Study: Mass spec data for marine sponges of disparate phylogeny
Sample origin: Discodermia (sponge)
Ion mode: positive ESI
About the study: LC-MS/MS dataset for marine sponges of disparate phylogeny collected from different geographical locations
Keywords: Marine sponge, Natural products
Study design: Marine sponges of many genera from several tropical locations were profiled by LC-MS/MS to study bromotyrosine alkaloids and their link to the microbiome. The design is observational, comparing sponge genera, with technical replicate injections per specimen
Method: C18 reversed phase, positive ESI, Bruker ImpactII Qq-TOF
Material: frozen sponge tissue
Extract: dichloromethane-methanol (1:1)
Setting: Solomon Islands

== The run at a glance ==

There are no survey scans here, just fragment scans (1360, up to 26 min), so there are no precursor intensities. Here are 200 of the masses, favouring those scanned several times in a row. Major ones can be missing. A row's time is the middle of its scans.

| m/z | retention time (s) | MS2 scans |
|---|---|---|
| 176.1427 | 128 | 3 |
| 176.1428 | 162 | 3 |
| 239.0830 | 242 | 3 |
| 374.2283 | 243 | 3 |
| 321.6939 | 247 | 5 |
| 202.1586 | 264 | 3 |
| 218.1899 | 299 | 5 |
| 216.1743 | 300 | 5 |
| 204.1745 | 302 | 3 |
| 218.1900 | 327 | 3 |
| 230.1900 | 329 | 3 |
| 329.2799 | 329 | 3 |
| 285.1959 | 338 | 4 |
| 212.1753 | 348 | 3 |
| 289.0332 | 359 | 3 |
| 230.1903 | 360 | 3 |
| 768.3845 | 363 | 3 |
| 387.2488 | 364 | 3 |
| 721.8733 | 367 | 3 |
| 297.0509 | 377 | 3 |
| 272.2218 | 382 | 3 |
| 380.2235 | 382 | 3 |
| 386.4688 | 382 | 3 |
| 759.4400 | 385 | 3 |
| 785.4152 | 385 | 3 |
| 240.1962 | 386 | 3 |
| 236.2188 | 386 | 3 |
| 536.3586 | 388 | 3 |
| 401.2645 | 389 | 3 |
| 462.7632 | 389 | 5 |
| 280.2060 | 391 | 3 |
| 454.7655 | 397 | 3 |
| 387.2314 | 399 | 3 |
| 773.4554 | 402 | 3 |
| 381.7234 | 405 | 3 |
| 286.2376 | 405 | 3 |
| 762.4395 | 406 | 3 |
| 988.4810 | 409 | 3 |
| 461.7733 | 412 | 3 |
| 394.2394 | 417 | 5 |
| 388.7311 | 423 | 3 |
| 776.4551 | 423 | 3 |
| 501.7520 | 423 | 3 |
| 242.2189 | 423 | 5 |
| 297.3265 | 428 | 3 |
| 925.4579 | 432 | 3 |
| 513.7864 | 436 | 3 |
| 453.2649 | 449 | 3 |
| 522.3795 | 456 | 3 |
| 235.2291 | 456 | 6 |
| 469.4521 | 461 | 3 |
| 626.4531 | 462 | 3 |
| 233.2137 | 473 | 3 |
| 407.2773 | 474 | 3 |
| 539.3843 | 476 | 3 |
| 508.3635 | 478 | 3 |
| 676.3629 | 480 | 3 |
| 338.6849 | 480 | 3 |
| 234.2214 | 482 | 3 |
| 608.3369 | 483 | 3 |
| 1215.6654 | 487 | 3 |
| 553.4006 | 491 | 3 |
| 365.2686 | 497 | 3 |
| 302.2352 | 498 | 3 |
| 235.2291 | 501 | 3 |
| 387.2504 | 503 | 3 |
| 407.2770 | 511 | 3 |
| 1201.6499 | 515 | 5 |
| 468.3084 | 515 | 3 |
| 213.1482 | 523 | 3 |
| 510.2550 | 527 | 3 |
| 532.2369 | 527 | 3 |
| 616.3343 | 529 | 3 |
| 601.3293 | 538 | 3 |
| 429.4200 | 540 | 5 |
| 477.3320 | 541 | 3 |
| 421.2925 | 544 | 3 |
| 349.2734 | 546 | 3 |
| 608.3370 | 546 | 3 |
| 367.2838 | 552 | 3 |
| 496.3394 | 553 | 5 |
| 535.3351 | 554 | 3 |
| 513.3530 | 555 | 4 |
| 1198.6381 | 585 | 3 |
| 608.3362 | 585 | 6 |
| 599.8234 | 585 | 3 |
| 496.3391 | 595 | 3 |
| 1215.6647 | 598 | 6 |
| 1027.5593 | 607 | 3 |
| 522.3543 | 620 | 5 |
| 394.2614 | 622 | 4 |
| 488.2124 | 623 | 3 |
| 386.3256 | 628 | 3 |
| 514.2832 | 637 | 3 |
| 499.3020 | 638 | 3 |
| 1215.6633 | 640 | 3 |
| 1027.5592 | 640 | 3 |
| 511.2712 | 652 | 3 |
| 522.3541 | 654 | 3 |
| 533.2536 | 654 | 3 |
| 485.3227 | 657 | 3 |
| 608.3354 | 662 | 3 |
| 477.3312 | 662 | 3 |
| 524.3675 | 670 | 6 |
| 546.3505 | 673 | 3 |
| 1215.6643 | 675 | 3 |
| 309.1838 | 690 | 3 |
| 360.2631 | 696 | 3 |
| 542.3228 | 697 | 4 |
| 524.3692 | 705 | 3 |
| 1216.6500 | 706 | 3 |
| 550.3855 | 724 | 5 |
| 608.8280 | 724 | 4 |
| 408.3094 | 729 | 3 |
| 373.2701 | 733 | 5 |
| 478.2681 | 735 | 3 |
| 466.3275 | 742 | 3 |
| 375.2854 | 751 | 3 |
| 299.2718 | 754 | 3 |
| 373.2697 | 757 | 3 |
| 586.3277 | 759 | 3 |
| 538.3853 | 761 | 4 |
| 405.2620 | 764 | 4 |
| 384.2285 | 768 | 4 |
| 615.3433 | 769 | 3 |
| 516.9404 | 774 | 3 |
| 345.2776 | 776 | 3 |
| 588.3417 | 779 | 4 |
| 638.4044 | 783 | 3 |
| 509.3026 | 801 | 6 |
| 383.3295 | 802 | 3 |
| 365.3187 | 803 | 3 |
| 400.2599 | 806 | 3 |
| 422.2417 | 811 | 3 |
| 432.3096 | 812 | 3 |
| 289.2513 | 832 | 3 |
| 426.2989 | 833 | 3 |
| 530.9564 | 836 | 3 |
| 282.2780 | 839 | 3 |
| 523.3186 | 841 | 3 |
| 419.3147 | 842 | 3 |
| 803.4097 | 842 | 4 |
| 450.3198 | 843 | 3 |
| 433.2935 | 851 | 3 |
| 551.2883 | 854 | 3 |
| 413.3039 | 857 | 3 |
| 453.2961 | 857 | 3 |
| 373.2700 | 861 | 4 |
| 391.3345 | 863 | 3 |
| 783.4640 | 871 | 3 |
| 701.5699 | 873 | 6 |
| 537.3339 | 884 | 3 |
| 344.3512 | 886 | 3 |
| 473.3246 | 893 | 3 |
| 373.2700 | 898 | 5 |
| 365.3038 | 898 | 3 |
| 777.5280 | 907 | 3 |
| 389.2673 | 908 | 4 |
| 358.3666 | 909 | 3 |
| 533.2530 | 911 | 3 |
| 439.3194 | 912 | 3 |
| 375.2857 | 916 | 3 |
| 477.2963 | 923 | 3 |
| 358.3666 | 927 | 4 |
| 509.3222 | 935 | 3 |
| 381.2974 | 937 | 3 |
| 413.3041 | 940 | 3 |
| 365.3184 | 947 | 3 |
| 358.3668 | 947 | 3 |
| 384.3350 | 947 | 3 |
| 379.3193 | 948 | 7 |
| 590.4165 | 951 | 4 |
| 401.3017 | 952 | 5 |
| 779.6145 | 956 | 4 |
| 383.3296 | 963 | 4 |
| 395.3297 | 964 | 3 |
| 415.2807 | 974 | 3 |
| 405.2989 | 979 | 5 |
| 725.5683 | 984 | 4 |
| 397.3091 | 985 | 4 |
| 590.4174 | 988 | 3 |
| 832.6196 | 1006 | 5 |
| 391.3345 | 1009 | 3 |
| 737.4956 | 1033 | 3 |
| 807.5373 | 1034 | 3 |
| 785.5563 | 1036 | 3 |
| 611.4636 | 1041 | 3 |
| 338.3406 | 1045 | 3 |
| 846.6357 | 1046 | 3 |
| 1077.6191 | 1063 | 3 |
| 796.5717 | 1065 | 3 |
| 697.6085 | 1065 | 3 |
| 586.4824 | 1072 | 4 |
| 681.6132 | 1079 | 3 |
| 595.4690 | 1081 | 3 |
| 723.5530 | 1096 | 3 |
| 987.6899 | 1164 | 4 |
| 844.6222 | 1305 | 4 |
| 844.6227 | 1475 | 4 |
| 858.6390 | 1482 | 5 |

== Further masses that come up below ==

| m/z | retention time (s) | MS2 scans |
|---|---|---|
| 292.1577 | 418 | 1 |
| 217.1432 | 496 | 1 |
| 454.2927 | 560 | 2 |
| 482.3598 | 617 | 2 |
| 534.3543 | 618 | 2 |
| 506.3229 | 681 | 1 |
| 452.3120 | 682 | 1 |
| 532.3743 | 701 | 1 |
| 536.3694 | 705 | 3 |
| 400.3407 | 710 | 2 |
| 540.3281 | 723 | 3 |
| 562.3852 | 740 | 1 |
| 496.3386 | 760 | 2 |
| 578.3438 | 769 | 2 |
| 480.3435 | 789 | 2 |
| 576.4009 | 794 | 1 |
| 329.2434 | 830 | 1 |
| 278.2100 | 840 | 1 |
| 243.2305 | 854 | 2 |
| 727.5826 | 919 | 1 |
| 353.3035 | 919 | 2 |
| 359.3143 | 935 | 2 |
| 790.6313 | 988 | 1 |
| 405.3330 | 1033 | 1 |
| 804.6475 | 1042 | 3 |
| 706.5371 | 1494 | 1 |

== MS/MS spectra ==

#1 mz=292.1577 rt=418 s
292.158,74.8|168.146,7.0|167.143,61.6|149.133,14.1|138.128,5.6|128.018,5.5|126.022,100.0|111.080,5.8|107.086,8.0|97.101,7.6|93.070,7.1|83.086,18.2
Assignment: A weak lead: FA 11:1 amide of taurine, C13H25NO4S, [M+H]+. (p = 0.74).
Peaks:
- m/z 83.086 C6H11+
- m/z 93.070 C7H9+
- m/z 97.101 C7H13+
- m/z 107.086 C8H11+
- m/z 111.080 C7H11O+
- m/z 126.022 C2H8NO3S+
- m/z 138.128 C9H16N+
- m/z 149.133 C11H17+
- m/z 167.143 C11H19O+
- m/z 292.158 C13H26NO4S+ precursor

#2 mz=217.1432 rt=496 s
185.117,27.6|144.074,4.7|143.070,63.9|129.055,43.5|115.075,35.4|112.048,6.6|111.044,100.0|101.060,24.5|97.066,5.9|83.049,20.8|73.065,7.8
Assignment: Tentatively 6-O-butyl 1-O-methyl hexanedioate, CCCCOC(=O)CCCCC(=O)OC (C11H20O4, [M+H]+). (p = 0.57). Class: Fatty Acyls.
Ranked candidates for C11H20O4 [M+H]+:
- 57% 6-O-butyl 1-O-methyl hexanedioate, CCCCOC(=O)CCCCC(=O)OC
- 43% none of these
Peaks:
- m/z 73.065 C4H9O+
- m/z 83.049 C5H7O+
- m/z 101.060 C5H9O2+
- m/z 111.044 C6H7O2+
- m/z 115.075 C6H11O2+
- m/z 129.055 C6H9O3+ (loss of C5H12O)
- m/z 143.070 C7H11O3+ (loss of C4H10O)
- m/z 185.117 C10H17O3+ (loss of CH4O)

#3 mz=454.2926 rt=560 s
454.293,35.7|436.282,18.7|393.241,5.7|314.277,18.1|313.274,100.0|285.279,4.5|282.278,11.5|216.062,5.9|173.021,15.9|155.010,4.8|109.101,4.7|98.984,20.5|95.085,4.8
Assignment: Fragments are those of a lysophosphatidylethanolamine. Mass fits LPE 16:0, C21H44NO7P, as [M+H]+.
Peaks:
- m/z 95.085 C7H11+
- m/z 98.984 H4O4P+
- m/z 109.101 C8H13+
- m/z 155.010 C3H8O5P+
- m/z 173.021 C3H10O6P+
- m/z 216.062 C5H15NO6P+
- m/z 282.278 C18H36NO+
- m/z 285.279 C18H37O2+
- m/z 313.274 C19H37O3+
- m/z 393.241 C19H38O6P+ (loss of C2H7NO)
- m/z 436.282 C21H43NO6P+ (loss of H2O)
- m/z 454.293 C21H45NO7P+ precursor

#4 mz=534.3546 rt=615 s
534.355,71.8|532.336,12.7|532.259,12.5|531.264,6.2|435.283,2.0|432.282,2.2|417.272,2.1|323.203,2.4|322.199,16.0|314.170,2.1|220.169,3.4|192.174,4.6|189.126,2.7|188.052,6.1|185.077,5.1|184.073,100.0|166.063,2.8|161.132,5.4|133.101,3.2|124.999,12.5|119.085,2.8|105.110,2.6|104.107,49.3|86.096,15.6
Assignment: lysophosphatidylcholine; LPC 19:2; C27H52NO7P; [M+H]+.
Peaks:
- m/z 86.096 C5H12N+
- m/z 104.107 C5H14NO+
- m/z 124.999 C2H6O4P+
- m/z 161.132 C12H17+
- m/z 184.073 C5H15NO4P+
- m/z 192.174 C13H22N+
- m/z 534.355 C27H53NO7P+ precursor

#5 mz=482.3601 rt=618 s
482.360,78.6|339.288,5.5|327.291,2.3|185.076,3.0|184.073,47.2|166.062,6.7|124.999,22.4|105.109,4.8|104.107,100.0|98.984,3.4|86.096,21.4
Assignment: LPC O-16:0, C24H52NO6P, [M+H]+ (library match). The spectrum gives chain length, not branching or attachment site. Compound class: ether lysophosphatidylcholine.
Peaks:
- m/z 86.096 C5H12N+
- m/z 98.984 H4O4P+
- m/z 104.107 C5H14NO+
- m/z 124.999 C2H6O4P+
- m/z 166.062 C5H13NO3P+
- m/z 184.073 C5H15NO4P+
- m/z 482.360 C24H53NO6P+ precursor

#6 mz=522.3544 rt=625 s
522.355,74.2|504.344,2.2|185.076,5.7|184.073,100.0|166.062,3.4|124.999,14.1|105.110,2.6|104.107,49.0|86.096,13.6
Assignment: [M+H]+ of LPC 18:1, C26H52NO7P (rule-based lipid annotation). Double-bond position and branching are not determined.
Peaks:
- m/z 86.096 C5H12N+
- m/z 104.107 C5H14NO+
- m/z 124.999 C2H6O4P+
- m/z 184.073 C5H15NO4P+
- m/z 522.355 C26H53NO7P+ precursor

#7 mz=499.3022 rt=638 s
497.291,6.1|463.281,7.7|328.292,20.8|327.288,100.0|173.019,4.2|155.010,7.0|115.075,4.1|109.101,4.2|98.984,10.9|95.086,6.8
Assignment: A weak lead: LPG 17:0, C23H47O9P, [M+H]+. (p = 0.96).
Peaks:
- m/z 95.086 C7H11+
- m/z 98.984 H4O4P+
- m/z 109.101 C8H13+
- m/z 115.075 C6H11O2+
- m/z 155.010 C3H8O5P+
- m/z 173.019 C3H10O6P+
- m/z 327.288 C20H39O3+
- m/z 463.281 C23H44O7P+ (loss of 2 H2O)

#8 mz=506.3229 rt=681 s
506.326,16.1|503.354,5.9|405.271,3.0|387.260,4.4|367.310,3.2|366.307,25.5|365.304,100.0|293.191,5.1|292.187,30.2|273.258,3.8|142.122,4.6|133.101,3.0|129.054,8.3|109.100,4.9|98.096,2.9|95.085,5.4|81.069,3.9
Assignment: LPE 20:2, C25H48NO7P, [M+H]+; lysophosphatidylethanolamine by its class-specific fragments.
Peaks:
- m/z 95.085 C7H11+
- m/z 109.100 C8H13+
- m/z 129.054 C6H9O3+
- m/z 142.122 C8H16NO+
- m/z 365.304 C23H41O3+
- m/z 506.326 C25H49NO7P+ precursor

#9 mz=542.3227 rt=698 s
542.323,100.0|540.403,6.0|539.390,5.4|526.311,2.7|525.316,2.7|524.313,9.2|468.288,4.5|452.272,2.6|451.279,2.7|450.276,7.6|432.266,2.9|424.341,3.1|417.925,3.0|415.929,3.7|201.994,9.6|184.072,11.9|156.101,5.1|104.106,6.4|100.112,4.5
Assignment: LPC 20:5, C28H48NO7P, [M+H]+; lysophosphatidylcholine by its class-specific fragments. The chain is known only by its carbons and double bonds.
Peaks:
- m/z 100.112 C6H14N+
- m/z 104.106 C5H14NO+
- m/z 156.101 C8H14NO2+
- m/z 184.072 C5H15NO4P+
- m/z 424.341 C25H46NO4+
- m/z 432.266 C25H39NO3P+
- m/z 450.276 C25H41NO4P+ (loss of C3H8O3)
- m/z 468.288 C25H43NO5P+ (loss of C3H6O2)
- m/z 524.313 C28H47NO6P+ (loss of H2O)
- m/z 542.323 C28H49NO7P+ precursor

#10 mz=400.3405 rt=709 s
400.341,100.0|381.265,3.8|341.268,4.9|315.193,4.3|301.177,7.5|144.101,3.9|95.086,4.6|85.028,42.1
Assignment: [M+H]+ of CAR 16:0, C23H45NO4 (rule-based lipid annotation).
Peaks:
- m/z 85.028 C4H5O2+
- m/z 95.086 C7H11+
- m/z 144.101 C7H14NO2+
- m/z 341.268 C20H37O4+ (loss of C3H9N)
- m/z 400.341 C23H46NO4+ precursor

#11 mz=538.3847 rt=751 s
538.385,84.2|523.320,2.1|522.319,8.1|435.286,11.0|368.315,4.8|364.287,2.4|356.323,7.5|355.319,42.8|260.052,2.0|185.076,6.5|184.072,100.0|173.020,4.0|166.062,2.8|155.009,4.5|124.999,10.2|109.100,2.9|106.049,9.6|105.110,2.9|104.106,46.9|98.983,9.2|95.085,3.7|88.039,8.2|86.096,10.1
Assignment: lysophosphatidylcholine; LPC 19:0; C27H56NO7P; [M+H]+.
Peaks:
- m/z 86.096 C5H12N+
- m/z 88.039 C3H6NO2+
- m/z 98.983 H4O4P+
- m/z 104.106 C5H14NO+
- m/z 106.049 C3H8NO3+
- m/z 124.999 C2H6O4P+
- m/z 155.009 C3H8O5P+
- m/z 173.020 C3H10O6P+
- m/z 184.072 C5H15NO4P+
- m/z 355.319 C22H43O3+
- m/z 368.315 C22H42NO3+
- m/z 435.286 C22H44O6P+
- m/z 538.385 C27H57NO7P+ precursor

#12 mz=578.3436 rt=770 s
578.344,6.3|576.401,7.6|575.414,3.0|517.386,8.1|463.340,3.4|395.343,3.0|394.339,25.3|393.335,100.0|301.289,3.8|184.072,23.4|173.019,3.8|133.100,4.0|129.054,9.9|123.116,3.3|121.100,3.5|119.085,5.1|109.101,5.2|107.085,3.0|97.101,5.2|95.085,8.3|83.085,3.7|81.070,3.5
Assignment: Lipid LPS 22:2 (C28H52NO9P, [M+H]+); chains and positions are not fixed. (p = 0.92).
Peaks:
- m/z 95.085 C7H11+
- m/z 97.101 C7H13+
- m/z 109.101 C8H13+
- m/z 119.085 C9H11+
- m/z 129.054 C6H9O3+
- m/z 133.100 C10H13+
- m/z 184.072 C5H15NO4P+
- m/z 393.335 C25H45O3+
- m/z 578.344 C28H53NO9P+ precursor

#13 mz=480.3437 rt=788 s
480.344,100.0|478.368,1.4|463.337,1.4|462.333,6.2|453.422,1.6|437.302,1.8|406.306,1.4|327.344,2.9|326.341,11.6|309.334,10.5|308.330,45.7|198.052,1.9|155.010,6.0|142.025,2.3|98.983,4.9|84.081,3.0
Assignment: Likely the lipid LPE O-19:1 (C24H50NO6P, [M+H]+). (p = 0.85).
Peaks:
- m/z 84.081 C5H10N+
- m/z 98.983 H4O4P+
- m/z 142.025 C2H9NO4P+
- m/z 155.010 C3H8O5P+
- m/z 198.052 C5H13NO5P+
- m/z 308.330 C21H42N+
- m/z 326.341 C21H44NO+
- m/z 462.333 C24H49NO5P+ (loss of H2O)
- m/z 480.344 C24H51NO6P+ precursor

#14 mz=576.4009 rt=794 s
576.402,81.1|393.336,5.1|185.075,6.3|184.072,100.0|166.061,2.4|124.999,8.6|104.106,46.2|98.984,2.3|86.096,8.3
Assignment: [M+H]+ of LPC 22:2, C30H58NO7P (rule-based lipid annotation). Double-bond position and branching are not determined.
Peaks:
- m/z 86.096 C5H12N+
- m/z 104.106 C5H14NO+
- m/z 124.999 C2H6O4P+
- m/z 184.072 C5H15NO4P+
- m/z 393.336 C25H45O3+
- m/z 576.402 C30H59NO7P+ precursor

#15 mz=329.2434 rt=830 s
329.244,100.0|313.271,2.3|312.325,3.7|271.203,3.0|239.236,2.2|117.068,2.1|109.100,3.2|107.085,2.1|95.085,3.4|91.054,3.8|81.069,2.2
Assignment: A weak lead: FA 20:3, C20H34O2, [M+Na]+. (p = 0.52).
Peaks:
- m/z 81.069 C6H9+
- m/z 91.054 C7H7+
- m/z 95.085 C7H11+
- m/z 107.085 C8H11+
- m/z 109.100 C8H13+
- m/z 239.236 C16H31O+ (loss of C4H3NaO)
- m/z 271.203 C17H28NaO+ (loss of C3H6O)
- m/z 329.244 C20H34NaO2+ precursor

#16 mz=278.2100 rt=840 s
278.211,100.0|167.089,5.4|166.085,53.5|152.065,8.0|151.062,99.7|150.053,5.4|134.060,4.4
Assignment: 2-Ethylhexyl 4-(dimethylamino)benzoate, CCCCC(CC)COC(=O)c1ccc(N(C)C)cc1; C17H27NO2, [M+H]+. No standard was run. (p = 0.96). Class: Benzene and substituted derivatives.
Ranked candidates for C17H27NO2 [M+H]+:
- 96% 2-Ethylhexyl 4-(dimethylamino)benzoate, CCCCC(CC)COC(=O)c1ccc(N(C)C)cc1
- 4% none of these
Peaks:
- m/z 134.060 C8H8NO+
- m/z 150.053 C8H8NO2+
- m/z 151.062 C8H9NO2+•
- m/z 166.085 C9H12NO2+ from *OC(=O)c1ccc(N(C)C)cc1
- m/z 278.211 C17H28NO2+ precursor

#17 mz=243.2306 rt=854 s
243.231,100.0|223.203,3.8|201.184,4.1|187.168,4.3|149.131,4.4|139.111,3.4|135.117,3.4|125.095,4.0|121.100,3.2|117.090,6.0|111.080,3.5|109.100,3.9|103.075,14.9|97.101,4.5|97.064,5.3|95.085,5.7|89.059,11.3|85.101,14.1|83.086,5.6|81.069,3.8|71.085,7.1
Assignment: A weak lead: FA 15:0, C15H30O2, [M+H]+. (p = 0.64).
Peaks:
- m/z 71.085 C5H11+
- m/z 81.069 C6H9+
- m/z 83.086 C6H11+
- m/z 85.101 C6H13+
- m/z 95.085 C7H11+
- m/z 97.064 C6H9O+
- m/z 97.101 C7H13+
- m/z 103.075 C5H11O2+
- m/z 109.100 C8H13+
- m/z 111.080 C7H11O+
- m/z 117.090 C6H13O2+
- m/z 121.100 C9H13+
- m/z 125.095 C8H13O+
- m/z 187.168 C11H23O2+ (loss of C4H8)
- m/z 201.184 C12H25O2+ (loss of C3H6)
- m/z 243.231 C15H31O2+ precursor

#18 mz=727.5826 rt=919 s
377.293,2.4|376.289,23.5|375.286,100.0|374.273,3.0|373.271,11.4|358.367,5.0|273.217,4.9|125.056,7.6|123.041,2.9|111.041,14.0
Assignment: [2M+Na]+ of C22H40O3; probably CC(=O)OCCC(C)CCC1C(C)(O)CCC2C(C)(C)CCCC21C or a near isomer. Another ion of the same compound would help confirm this. (p = 0.71).
Peaks:
- m/z 111.041 C4H8NaO2+
- m/z 125.056 C5H10NaO2+
- m/z 273.217 C17H30NaO+

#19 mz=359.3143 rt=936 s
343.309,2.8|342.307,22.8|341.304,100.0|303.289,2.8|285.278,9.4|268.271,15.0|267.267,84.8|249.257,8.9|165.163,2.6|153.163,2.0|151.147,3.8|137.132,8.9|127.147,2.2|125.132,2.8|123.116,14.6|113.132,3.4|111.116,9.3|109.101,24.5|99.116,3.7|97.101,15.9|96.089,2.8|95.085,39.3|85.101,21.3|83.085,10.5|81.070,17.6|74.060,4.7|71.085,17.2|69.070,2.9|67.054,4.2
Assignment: Tentative: MG 18:0 (C21H42O4, [M+H]+). (monoacylglycerol).
Peaks:
- m/z 67.054 C5H7+
- m/z 69.070 C5H9+
- m/z 71.085 C5H11+
- m/z 81.070 C6H9+
- m/z 83.085 C6H11+
- m/z 85.101 C6H13+
- m/z 95.085 C7H11+
- m/z 97.101 C7H13+
- m/z 99.116 C7H15+
- m/z 109.101 C8H13+
- m/z 111.116 C8H15+
- m/z 123.116 C9H15+
- m/z 125.132 C9H17+
- m/z 137.132 C10H17+
- m/z 151.147 C11H19+
- m/z 165.163 C12H21+
- m/z 249.257 C18H33+
- m/z 267.267 C18H35O+ (loss of C3H8O3)
- m/z 285.278 C18H37O2+ (loss of C3H6O2)
- m/z 341.304 C21H41O3+ (loss of H2O)

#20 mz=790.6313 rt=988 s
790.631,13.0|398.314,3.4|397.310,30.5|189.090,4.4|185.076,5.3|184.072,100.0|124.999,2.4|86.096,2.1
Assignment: Fragments are those of a phosphatidylcholine. Mass fits PC 36:0, C44H88NO8P, as [M+H]+.
Peaks:
- m/z 184.072 C5H15NO4P+
- m/z 189.090 C12H13O2+
- m/z 397.310 C27H41O2+
- m/z 790.631 C44H89NO8P+ precursor

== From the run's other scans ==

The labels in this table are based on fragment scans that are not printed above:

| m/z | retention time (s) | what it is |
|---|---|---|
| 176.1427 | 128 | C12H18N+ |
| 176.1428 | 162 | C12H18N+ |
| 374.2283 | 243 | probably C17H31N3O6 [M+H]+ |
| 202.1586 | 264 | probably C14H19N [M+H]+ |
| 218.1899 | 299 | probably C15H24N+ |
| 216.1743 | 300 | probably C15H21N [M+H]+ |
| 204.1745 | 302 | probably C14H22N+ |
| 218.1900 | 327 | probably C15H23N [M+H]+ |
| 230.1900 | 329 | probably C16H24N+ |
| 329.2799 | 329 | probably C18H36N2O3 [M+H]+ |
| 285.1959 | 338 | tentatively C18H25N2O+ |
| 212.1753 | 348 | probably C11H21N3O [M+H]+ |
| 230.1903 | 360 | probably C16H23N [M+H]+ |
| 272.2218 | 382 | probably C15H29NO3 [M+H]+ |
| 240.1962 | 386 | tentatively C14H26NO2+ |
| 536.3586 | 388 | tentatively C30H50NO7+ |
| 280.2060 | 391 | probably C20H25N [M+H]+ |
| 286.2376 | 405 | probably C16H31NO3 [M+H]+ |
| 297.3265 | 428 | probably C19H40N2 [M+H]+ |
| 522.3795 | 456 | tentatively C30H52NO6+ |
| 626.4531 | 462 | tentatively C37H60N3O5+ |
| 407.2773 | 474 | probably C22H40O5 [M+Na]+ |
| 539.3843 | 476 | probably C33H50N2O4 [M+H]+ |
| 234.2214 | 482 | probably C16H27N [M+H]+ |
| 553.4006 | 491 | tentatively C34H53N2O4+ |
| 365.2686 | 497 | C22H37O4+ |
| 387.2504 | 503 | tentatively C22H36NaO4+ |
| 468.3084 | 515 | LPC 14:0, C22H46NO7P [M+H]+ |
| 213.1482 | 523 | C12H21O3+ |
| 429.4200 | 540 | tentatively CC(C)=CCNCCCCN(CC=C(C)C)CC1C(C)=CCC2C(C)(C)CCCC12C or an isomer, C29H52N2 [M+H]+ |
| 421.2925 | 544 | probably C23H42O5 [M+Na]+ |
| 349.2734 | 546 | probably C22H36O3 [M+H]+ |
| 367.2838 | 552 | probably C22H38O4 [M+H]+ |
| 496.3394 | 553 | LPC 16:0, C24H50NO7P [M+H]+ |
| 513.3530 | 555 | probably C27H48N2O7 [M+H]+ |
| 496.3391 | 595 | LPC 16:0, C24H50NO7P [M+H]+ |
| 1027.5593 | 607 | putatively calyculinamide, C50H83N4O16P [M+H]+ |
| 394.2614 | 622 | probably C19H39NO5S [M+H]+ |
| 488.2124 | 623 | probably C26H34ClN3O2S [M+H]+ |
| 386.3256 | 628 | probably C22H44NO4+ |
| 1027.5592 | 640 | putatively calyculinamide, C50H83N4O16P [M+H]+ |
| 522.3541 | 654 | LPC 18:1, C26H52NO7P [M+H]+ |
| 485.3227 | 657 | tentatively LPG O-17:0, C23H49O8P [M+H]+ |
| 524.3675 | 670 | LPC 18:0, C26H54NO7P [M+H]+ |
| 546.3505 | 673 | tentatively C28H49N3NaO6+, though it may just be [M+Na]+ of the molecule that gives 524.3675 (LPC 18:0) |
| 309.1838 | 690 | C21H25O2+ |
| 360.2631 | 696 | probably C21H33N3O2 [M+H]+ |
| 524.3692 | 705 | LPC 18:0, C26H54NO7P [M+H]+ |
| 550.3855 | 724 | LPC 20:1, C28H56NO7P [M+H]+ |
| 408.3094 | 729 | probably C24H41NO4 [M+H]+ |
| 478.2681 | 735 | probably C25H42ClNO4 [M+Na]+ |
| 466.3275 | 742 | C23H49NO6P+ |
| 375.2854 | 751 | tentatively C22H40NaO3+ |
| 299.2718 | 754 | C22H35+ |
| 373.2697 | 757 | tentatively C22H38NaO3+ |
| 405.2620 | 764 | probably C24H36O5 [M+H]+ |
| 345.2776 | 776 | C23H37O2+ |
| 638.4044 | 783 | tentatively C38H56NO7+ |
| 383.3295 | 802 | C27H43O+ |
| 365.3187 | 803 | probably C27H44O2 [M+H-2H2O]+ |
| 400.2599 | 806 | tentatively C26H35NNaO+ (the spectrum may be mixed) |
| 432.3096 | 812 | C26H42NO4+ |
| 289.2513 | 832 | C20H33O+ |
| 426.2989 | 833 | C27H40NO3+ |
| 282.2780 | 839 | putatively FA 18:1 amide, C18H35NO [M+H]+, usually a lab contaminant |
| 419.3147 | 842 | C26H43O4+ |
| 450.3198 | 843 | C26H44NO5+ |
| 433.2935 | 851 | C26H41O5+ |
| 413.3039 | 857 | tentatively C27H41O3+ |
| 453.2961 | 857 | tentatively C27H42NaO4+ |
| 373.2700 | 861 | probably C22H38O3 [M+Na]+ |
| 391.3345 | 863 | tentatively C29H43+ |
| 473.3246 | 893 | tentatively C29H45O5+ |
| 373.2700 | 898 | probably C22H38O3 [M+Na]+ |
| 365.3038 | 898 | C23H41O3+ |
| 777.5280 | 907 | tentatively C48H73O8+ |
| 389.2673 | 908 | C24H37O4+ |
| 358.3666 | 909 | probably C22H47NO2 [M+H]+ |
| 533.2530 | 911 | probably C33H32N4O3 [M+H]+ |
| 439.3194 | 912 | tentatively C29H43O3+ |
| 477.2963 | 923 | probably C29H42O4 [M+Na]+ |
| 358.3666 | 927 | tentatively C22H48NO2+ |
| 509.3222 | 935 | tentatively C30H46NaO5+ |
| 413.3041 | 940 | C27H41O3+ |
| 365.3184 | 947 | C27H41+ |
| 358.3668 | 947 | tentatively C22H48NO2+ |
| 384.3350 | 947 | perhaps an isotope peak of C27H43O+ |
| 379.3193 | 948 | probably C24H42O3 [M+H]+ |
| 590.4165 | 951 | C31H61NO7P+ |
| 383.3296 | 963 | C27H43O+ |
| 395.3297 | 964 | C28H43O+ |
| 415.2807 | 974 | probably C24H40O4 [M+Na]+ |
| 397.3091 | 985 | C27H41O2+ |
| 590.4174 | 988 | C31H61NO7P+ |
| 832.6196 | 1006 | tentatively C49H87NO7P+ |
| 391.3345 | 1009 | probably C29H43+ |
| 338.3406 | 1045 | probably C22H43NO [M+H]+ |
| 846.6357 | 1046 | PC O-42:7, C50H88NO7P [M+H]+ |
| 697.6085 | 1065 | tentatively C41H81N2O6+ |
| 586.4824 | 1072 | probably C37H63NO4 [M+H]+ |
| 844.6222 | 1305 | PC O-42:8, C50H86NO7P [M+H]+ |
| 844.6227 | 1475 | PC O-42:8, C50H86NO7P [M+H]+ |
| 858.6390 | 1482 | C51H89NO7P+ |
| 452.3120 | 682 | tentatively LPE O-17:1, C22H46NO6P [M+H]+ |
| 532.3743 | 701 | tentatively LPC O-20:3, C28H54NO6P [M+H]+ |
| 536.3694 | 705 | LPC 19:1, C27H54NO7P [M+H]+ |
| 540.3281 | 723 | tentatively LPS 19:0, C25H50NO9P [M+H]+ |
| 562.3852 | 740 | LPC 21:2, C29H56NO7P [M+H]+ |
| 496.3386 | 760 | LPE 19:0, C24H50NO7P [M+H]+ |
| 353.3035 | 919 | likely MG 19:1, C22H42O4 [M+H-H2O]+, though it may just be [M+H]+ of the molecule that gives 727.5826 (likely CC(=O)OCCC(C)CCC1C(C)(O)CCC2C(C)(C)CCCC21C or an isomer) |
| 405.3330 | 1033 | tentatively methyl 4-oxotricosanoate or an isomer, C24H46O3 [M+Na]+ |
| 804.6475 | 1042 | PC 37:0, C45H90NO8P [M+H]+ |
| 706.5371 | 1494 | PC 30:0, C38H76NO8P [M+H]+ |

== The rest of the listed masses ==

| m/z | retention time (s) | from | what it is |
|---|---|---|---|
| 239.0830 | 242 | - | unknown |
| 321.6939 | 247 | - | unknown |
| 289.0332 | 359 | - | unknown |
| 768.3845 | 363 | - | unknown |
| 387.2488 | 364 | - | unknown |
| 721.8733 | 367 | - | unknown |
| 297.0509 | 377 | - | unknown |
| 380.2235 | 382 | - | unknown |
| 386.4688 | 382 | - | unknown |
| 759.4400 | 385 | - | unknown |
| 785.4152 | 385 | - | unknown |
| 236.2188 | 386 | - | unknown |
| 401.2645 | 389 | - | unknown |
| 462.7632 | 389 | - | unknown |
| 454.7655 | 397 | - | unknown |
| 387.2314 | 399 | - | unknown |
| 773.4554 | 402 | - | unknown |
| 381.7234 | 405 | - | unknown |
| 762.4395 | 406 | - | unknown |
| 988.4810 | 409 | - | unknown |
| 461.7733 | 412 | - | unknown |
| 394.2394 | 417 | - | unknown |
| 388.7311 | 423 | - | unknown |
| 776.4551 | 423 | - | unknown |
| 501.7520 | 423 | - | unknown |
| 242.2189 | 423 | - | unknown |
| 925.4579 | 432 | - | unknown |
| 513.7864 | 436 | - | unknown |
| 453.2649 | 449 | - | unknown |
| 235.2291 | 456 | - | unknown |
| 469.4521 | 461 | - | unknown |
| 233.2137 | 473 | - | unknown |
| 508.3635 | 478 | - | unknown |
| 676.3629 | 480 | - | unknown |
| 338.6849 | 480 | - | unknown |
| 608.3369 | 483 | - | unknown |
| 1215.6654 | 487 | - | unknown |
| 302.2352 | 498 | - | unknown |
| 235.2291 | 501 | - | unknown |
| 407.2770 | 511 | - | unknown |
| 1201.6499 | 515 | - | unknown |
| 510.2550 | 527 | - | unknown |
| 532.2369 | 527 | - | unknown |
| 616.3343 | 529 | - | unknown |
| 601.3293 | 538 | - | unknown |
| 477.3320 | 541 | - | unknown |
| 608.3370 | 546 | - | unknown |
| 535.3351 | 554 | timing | probably [M+Na]+ of the molecule that gives 513.3530 (C27H48N2O7) |
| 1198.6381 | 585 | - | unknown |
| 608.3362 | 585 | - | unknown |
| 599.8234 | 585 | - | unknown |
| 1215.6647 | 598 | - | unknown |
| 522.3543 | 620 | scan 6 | LPC 18:1, C26H52NO7P [M+H]+ |
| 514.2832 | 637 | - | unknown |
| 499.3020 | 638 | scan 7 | tentatively LPG 17:0, C23H47O9P [M+H]+ |
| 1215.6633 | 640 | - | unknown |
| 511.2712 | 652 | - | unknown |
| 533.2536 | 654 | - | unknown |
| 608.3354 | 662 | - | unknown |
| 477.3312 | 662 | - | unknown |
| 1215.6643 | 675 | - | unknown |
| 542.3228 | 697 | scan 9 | LPC 20:5, C28H48NO7P [M+H]+ |
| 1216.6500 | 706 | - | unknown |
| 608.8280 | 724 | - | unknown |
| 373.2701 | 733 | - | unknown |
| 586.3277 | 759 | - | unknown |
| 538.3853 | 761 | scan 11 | LPC 19:0, C27H56NO7P [M+H]+ |
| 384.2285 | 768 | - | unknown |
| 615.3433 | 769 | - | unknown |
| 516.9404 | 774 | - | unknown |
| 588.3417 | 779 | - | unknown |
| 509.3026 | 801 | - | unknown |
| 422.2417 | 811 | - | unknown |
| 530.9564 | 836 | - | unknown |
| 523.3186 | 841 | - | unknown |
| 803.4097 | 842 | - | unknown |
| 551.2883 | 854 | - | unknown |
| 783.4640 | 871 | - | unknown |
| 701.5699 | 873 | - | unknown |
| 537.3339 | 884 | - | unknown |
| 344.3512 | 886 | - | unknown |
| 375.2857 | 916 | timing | probably [M+Na]+ of the molecule that gives 727.5826 (likely CC(=O)OCCC(C)CCC1C(C)(O)CCC2C(C)(C)CCCC21C or an isomer) |
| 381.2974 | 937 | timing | probably [M+Na]+ of the molecule that gives 359.3143 (tentatively MG 18:0 or an isomer) |
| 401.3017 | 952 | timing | probably [M+Na]+ of the molecule that gives 379.3193 (C24H42O3) |
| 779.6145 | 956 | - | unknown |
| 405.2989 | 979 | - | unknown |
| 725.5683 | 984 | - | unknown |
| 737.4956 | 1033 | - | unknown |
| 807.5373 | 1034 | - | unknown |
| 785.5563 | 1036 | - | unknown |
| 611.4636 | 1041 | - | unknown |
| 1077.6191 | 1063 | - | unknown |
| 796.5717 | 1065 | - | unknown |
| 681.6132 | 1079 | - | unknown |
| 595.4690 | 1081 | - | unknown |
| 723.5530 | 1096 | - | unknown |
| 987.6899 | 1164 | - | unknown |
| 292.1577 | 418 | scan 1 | tentatively FA 11:1 amide of taurine, C13H25NO4S [M+H]+ |
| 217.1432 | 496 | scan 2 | tentatively 6-O-butyl 1-O-methyl hexanedioate, C11H20O4 [M+H]+ |
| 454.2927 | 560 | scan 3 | LPE 16:0, C21H44NO7P [M+H]+ |
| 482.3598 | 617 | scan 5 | putatively LPC O-16:0, C24H52NO6P [M+H]+ |
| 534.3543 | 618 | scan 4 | LPC 19:2, C27H52NO7P [M+H]+ |
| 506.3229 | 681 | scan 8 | LPE 20:2, C25H48NO7P [M+H]+ |
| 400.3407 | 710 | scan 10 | CAR 16:0, C23H45NO4 [M+H]+ |
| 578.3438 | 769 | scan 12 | LPS 22:2, C28H52NO9P [M+H]+ |
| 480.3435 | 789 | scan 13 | likely LPE O-19:1, C24H50NO6P [M+H]+ |
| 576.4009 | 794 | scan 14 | LPC 22:2, C30H58NO7P [M+H]+ |
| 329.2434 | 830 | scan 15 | tentatively FA 20:3, C20H34O2 [M+Na]+ |
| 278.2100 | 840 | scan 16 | 2-Ethylhexyl 4-(dimethylamino)benzoate, C17H27NO2 [M+H]+ |
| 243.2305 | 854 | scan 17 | tentatively FA 15:0, C15H30O2 [M+H]+ |
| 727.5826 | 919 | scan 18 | likely CC(=O)OCCC(C)CCC1C(C)(O)CCC2C(C)(C)CCCC21C or an isomer, C22H40O3 [2M+Na]+ |
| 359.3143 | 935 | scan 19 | tentatively MG 18:0 or an isomer, C21H42O4 [M+H]+ |
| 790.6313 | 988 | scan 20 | PC 36:0, C44H88NO8P [M+H]+ |

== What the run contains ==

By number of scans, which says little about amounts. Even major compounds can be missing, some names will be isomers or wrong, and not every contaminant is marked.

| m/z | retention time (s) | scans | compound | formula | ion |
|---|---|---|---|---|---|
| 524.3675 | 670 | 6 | LPC 18:0 | C26H54NO7P | [M+H]+ |
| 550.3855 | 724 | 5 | LPC 20:1 | C28H56NO7P | [M+H]+ |
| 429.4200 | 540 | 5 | tentatively CC(C)=CCNCCCCN(CC=C(C)C)CC1C(C)=CCC2C(C)(C)CCCC12C or an isomer | C29H52N2 | [M+H]+ |
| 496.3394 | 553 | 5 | LPC 16:0 | C24H50NO7P | [M+H]+ |
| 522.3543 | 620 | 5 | LPC 18:1 | C26H52NO7P | [M+H]+ |
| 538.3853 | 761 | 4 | LPC 19:0 | C27H56NO7P | [M+H]+ |
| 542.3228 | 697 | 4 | LPC 20:5 | C28H48NO7P | [M+H]+ |
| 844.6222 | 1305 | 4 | PC O-42:8 | C50H86NO7P | [M+H]+ |
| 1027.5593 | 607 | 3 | putatively calyculinamide | C50H83N4O16P | [M+H]+ |
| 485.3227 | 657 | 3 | tentatively LPG O-17:0 | C23H49O8P | [M+H]+ |
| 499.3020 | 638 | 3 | tentatively LPG 17:0 | C23H47O9P | [M+H]+ |
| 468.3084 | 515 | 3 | LPC 14:0 | C22H46NO7P | [M+H]+ |
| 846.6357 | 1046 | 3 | PC O-42:7 | C50H88NO7P | [M+H]+ |
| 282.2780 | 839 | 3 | putatively FA 18:1 amide, usually a lab contaminant | C18H35NO | [M+H]+ |
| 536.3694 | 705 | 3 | LPC 19:1 | C27H54NO7P | [M+H]+ |
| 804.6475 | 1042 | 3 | PC 37:0 | C45H90NO8P | [M+H]+ |
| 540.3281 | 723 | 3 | tentatively LPS 19:0 | C25H50NO9P | [M+H]+ |
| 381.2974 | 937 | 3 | tentatively MG 18:0 or an isomer | C21H42O4 | probably [M+Na]+ |
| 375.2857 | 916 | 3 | likely CC(=O)OCCC(C)CCC1C(C)(O)CCC2C(C)(C)CCCC21C or an isomer | C22H40O3 | probably [M+Na]+ |
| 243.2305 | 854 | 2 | tentatively FA 15:0 | C15H30O2 | [M+H]+ |
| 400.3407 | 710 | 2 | CAR 16:0 | C23H45NO4 | [M+H]+ |
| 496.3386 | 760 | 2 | LPE 19:0 | C24H50NO7P | [M+H]+ |
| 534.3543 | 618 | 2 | LPC 19:2 | C27H52NO7P | [M+H]+ |
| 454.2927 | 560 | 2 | LPE 16:0 | C21H44NO7P | [M+H]+ |
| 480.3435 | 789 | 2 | likely LPE O-19:1 | C24H50NO6P | [M+H]+ |
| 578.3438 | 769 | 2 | LPS 22:2 | C28H52NO9P | [M+H]+ |
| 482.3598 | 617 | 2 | putatively LPC O-16:0 | C24H52NO6P | [M+H]+ |
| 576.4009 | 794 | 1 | LPC 22:2 | C30H58NO7P | [M+H]+ |
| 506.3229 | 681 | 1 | LPE 20:2 | C25H48NO7P | [M+H]+ |
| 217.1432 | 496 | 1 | tentatively 6-O-butyl 1-O-methyl hexanedioate | C11H20O4 | [M+H]+ |
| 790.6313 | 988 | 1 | PC 36:0 | C44H88NO8P | [M+H]+ |
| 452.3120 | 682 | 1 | tentatively LPE O-17:1 | C22H46NO6P | [M+H]+ |
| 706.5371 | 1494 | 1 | PC 30:0 | C38H76NO8P | [M+H]+ |
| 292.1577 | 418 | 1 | tentatively FA 11:1 amide of taurine | C13H25NO4S | [M+H]+ |
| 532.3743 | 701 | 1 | tentatively LPC O-20:3 | C28H54NO6P | [M+H]+ |
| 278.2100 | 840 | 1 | 2-Ethylhexyl 4-(dimethylamino)benzoate | C17H27NO2 | [M+H]+ |
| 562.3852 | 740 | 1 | LPC 21:2 | C29H56NO7P | [M+H]+ |
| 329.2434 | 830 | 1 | tentatively FA 20:3 | C20H34O2 | [M+Na]+ |
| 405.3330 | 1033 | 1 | tentatively methyl 4-oxotricosanoate or an isomer | C24H46O3 | [M+Na]+ |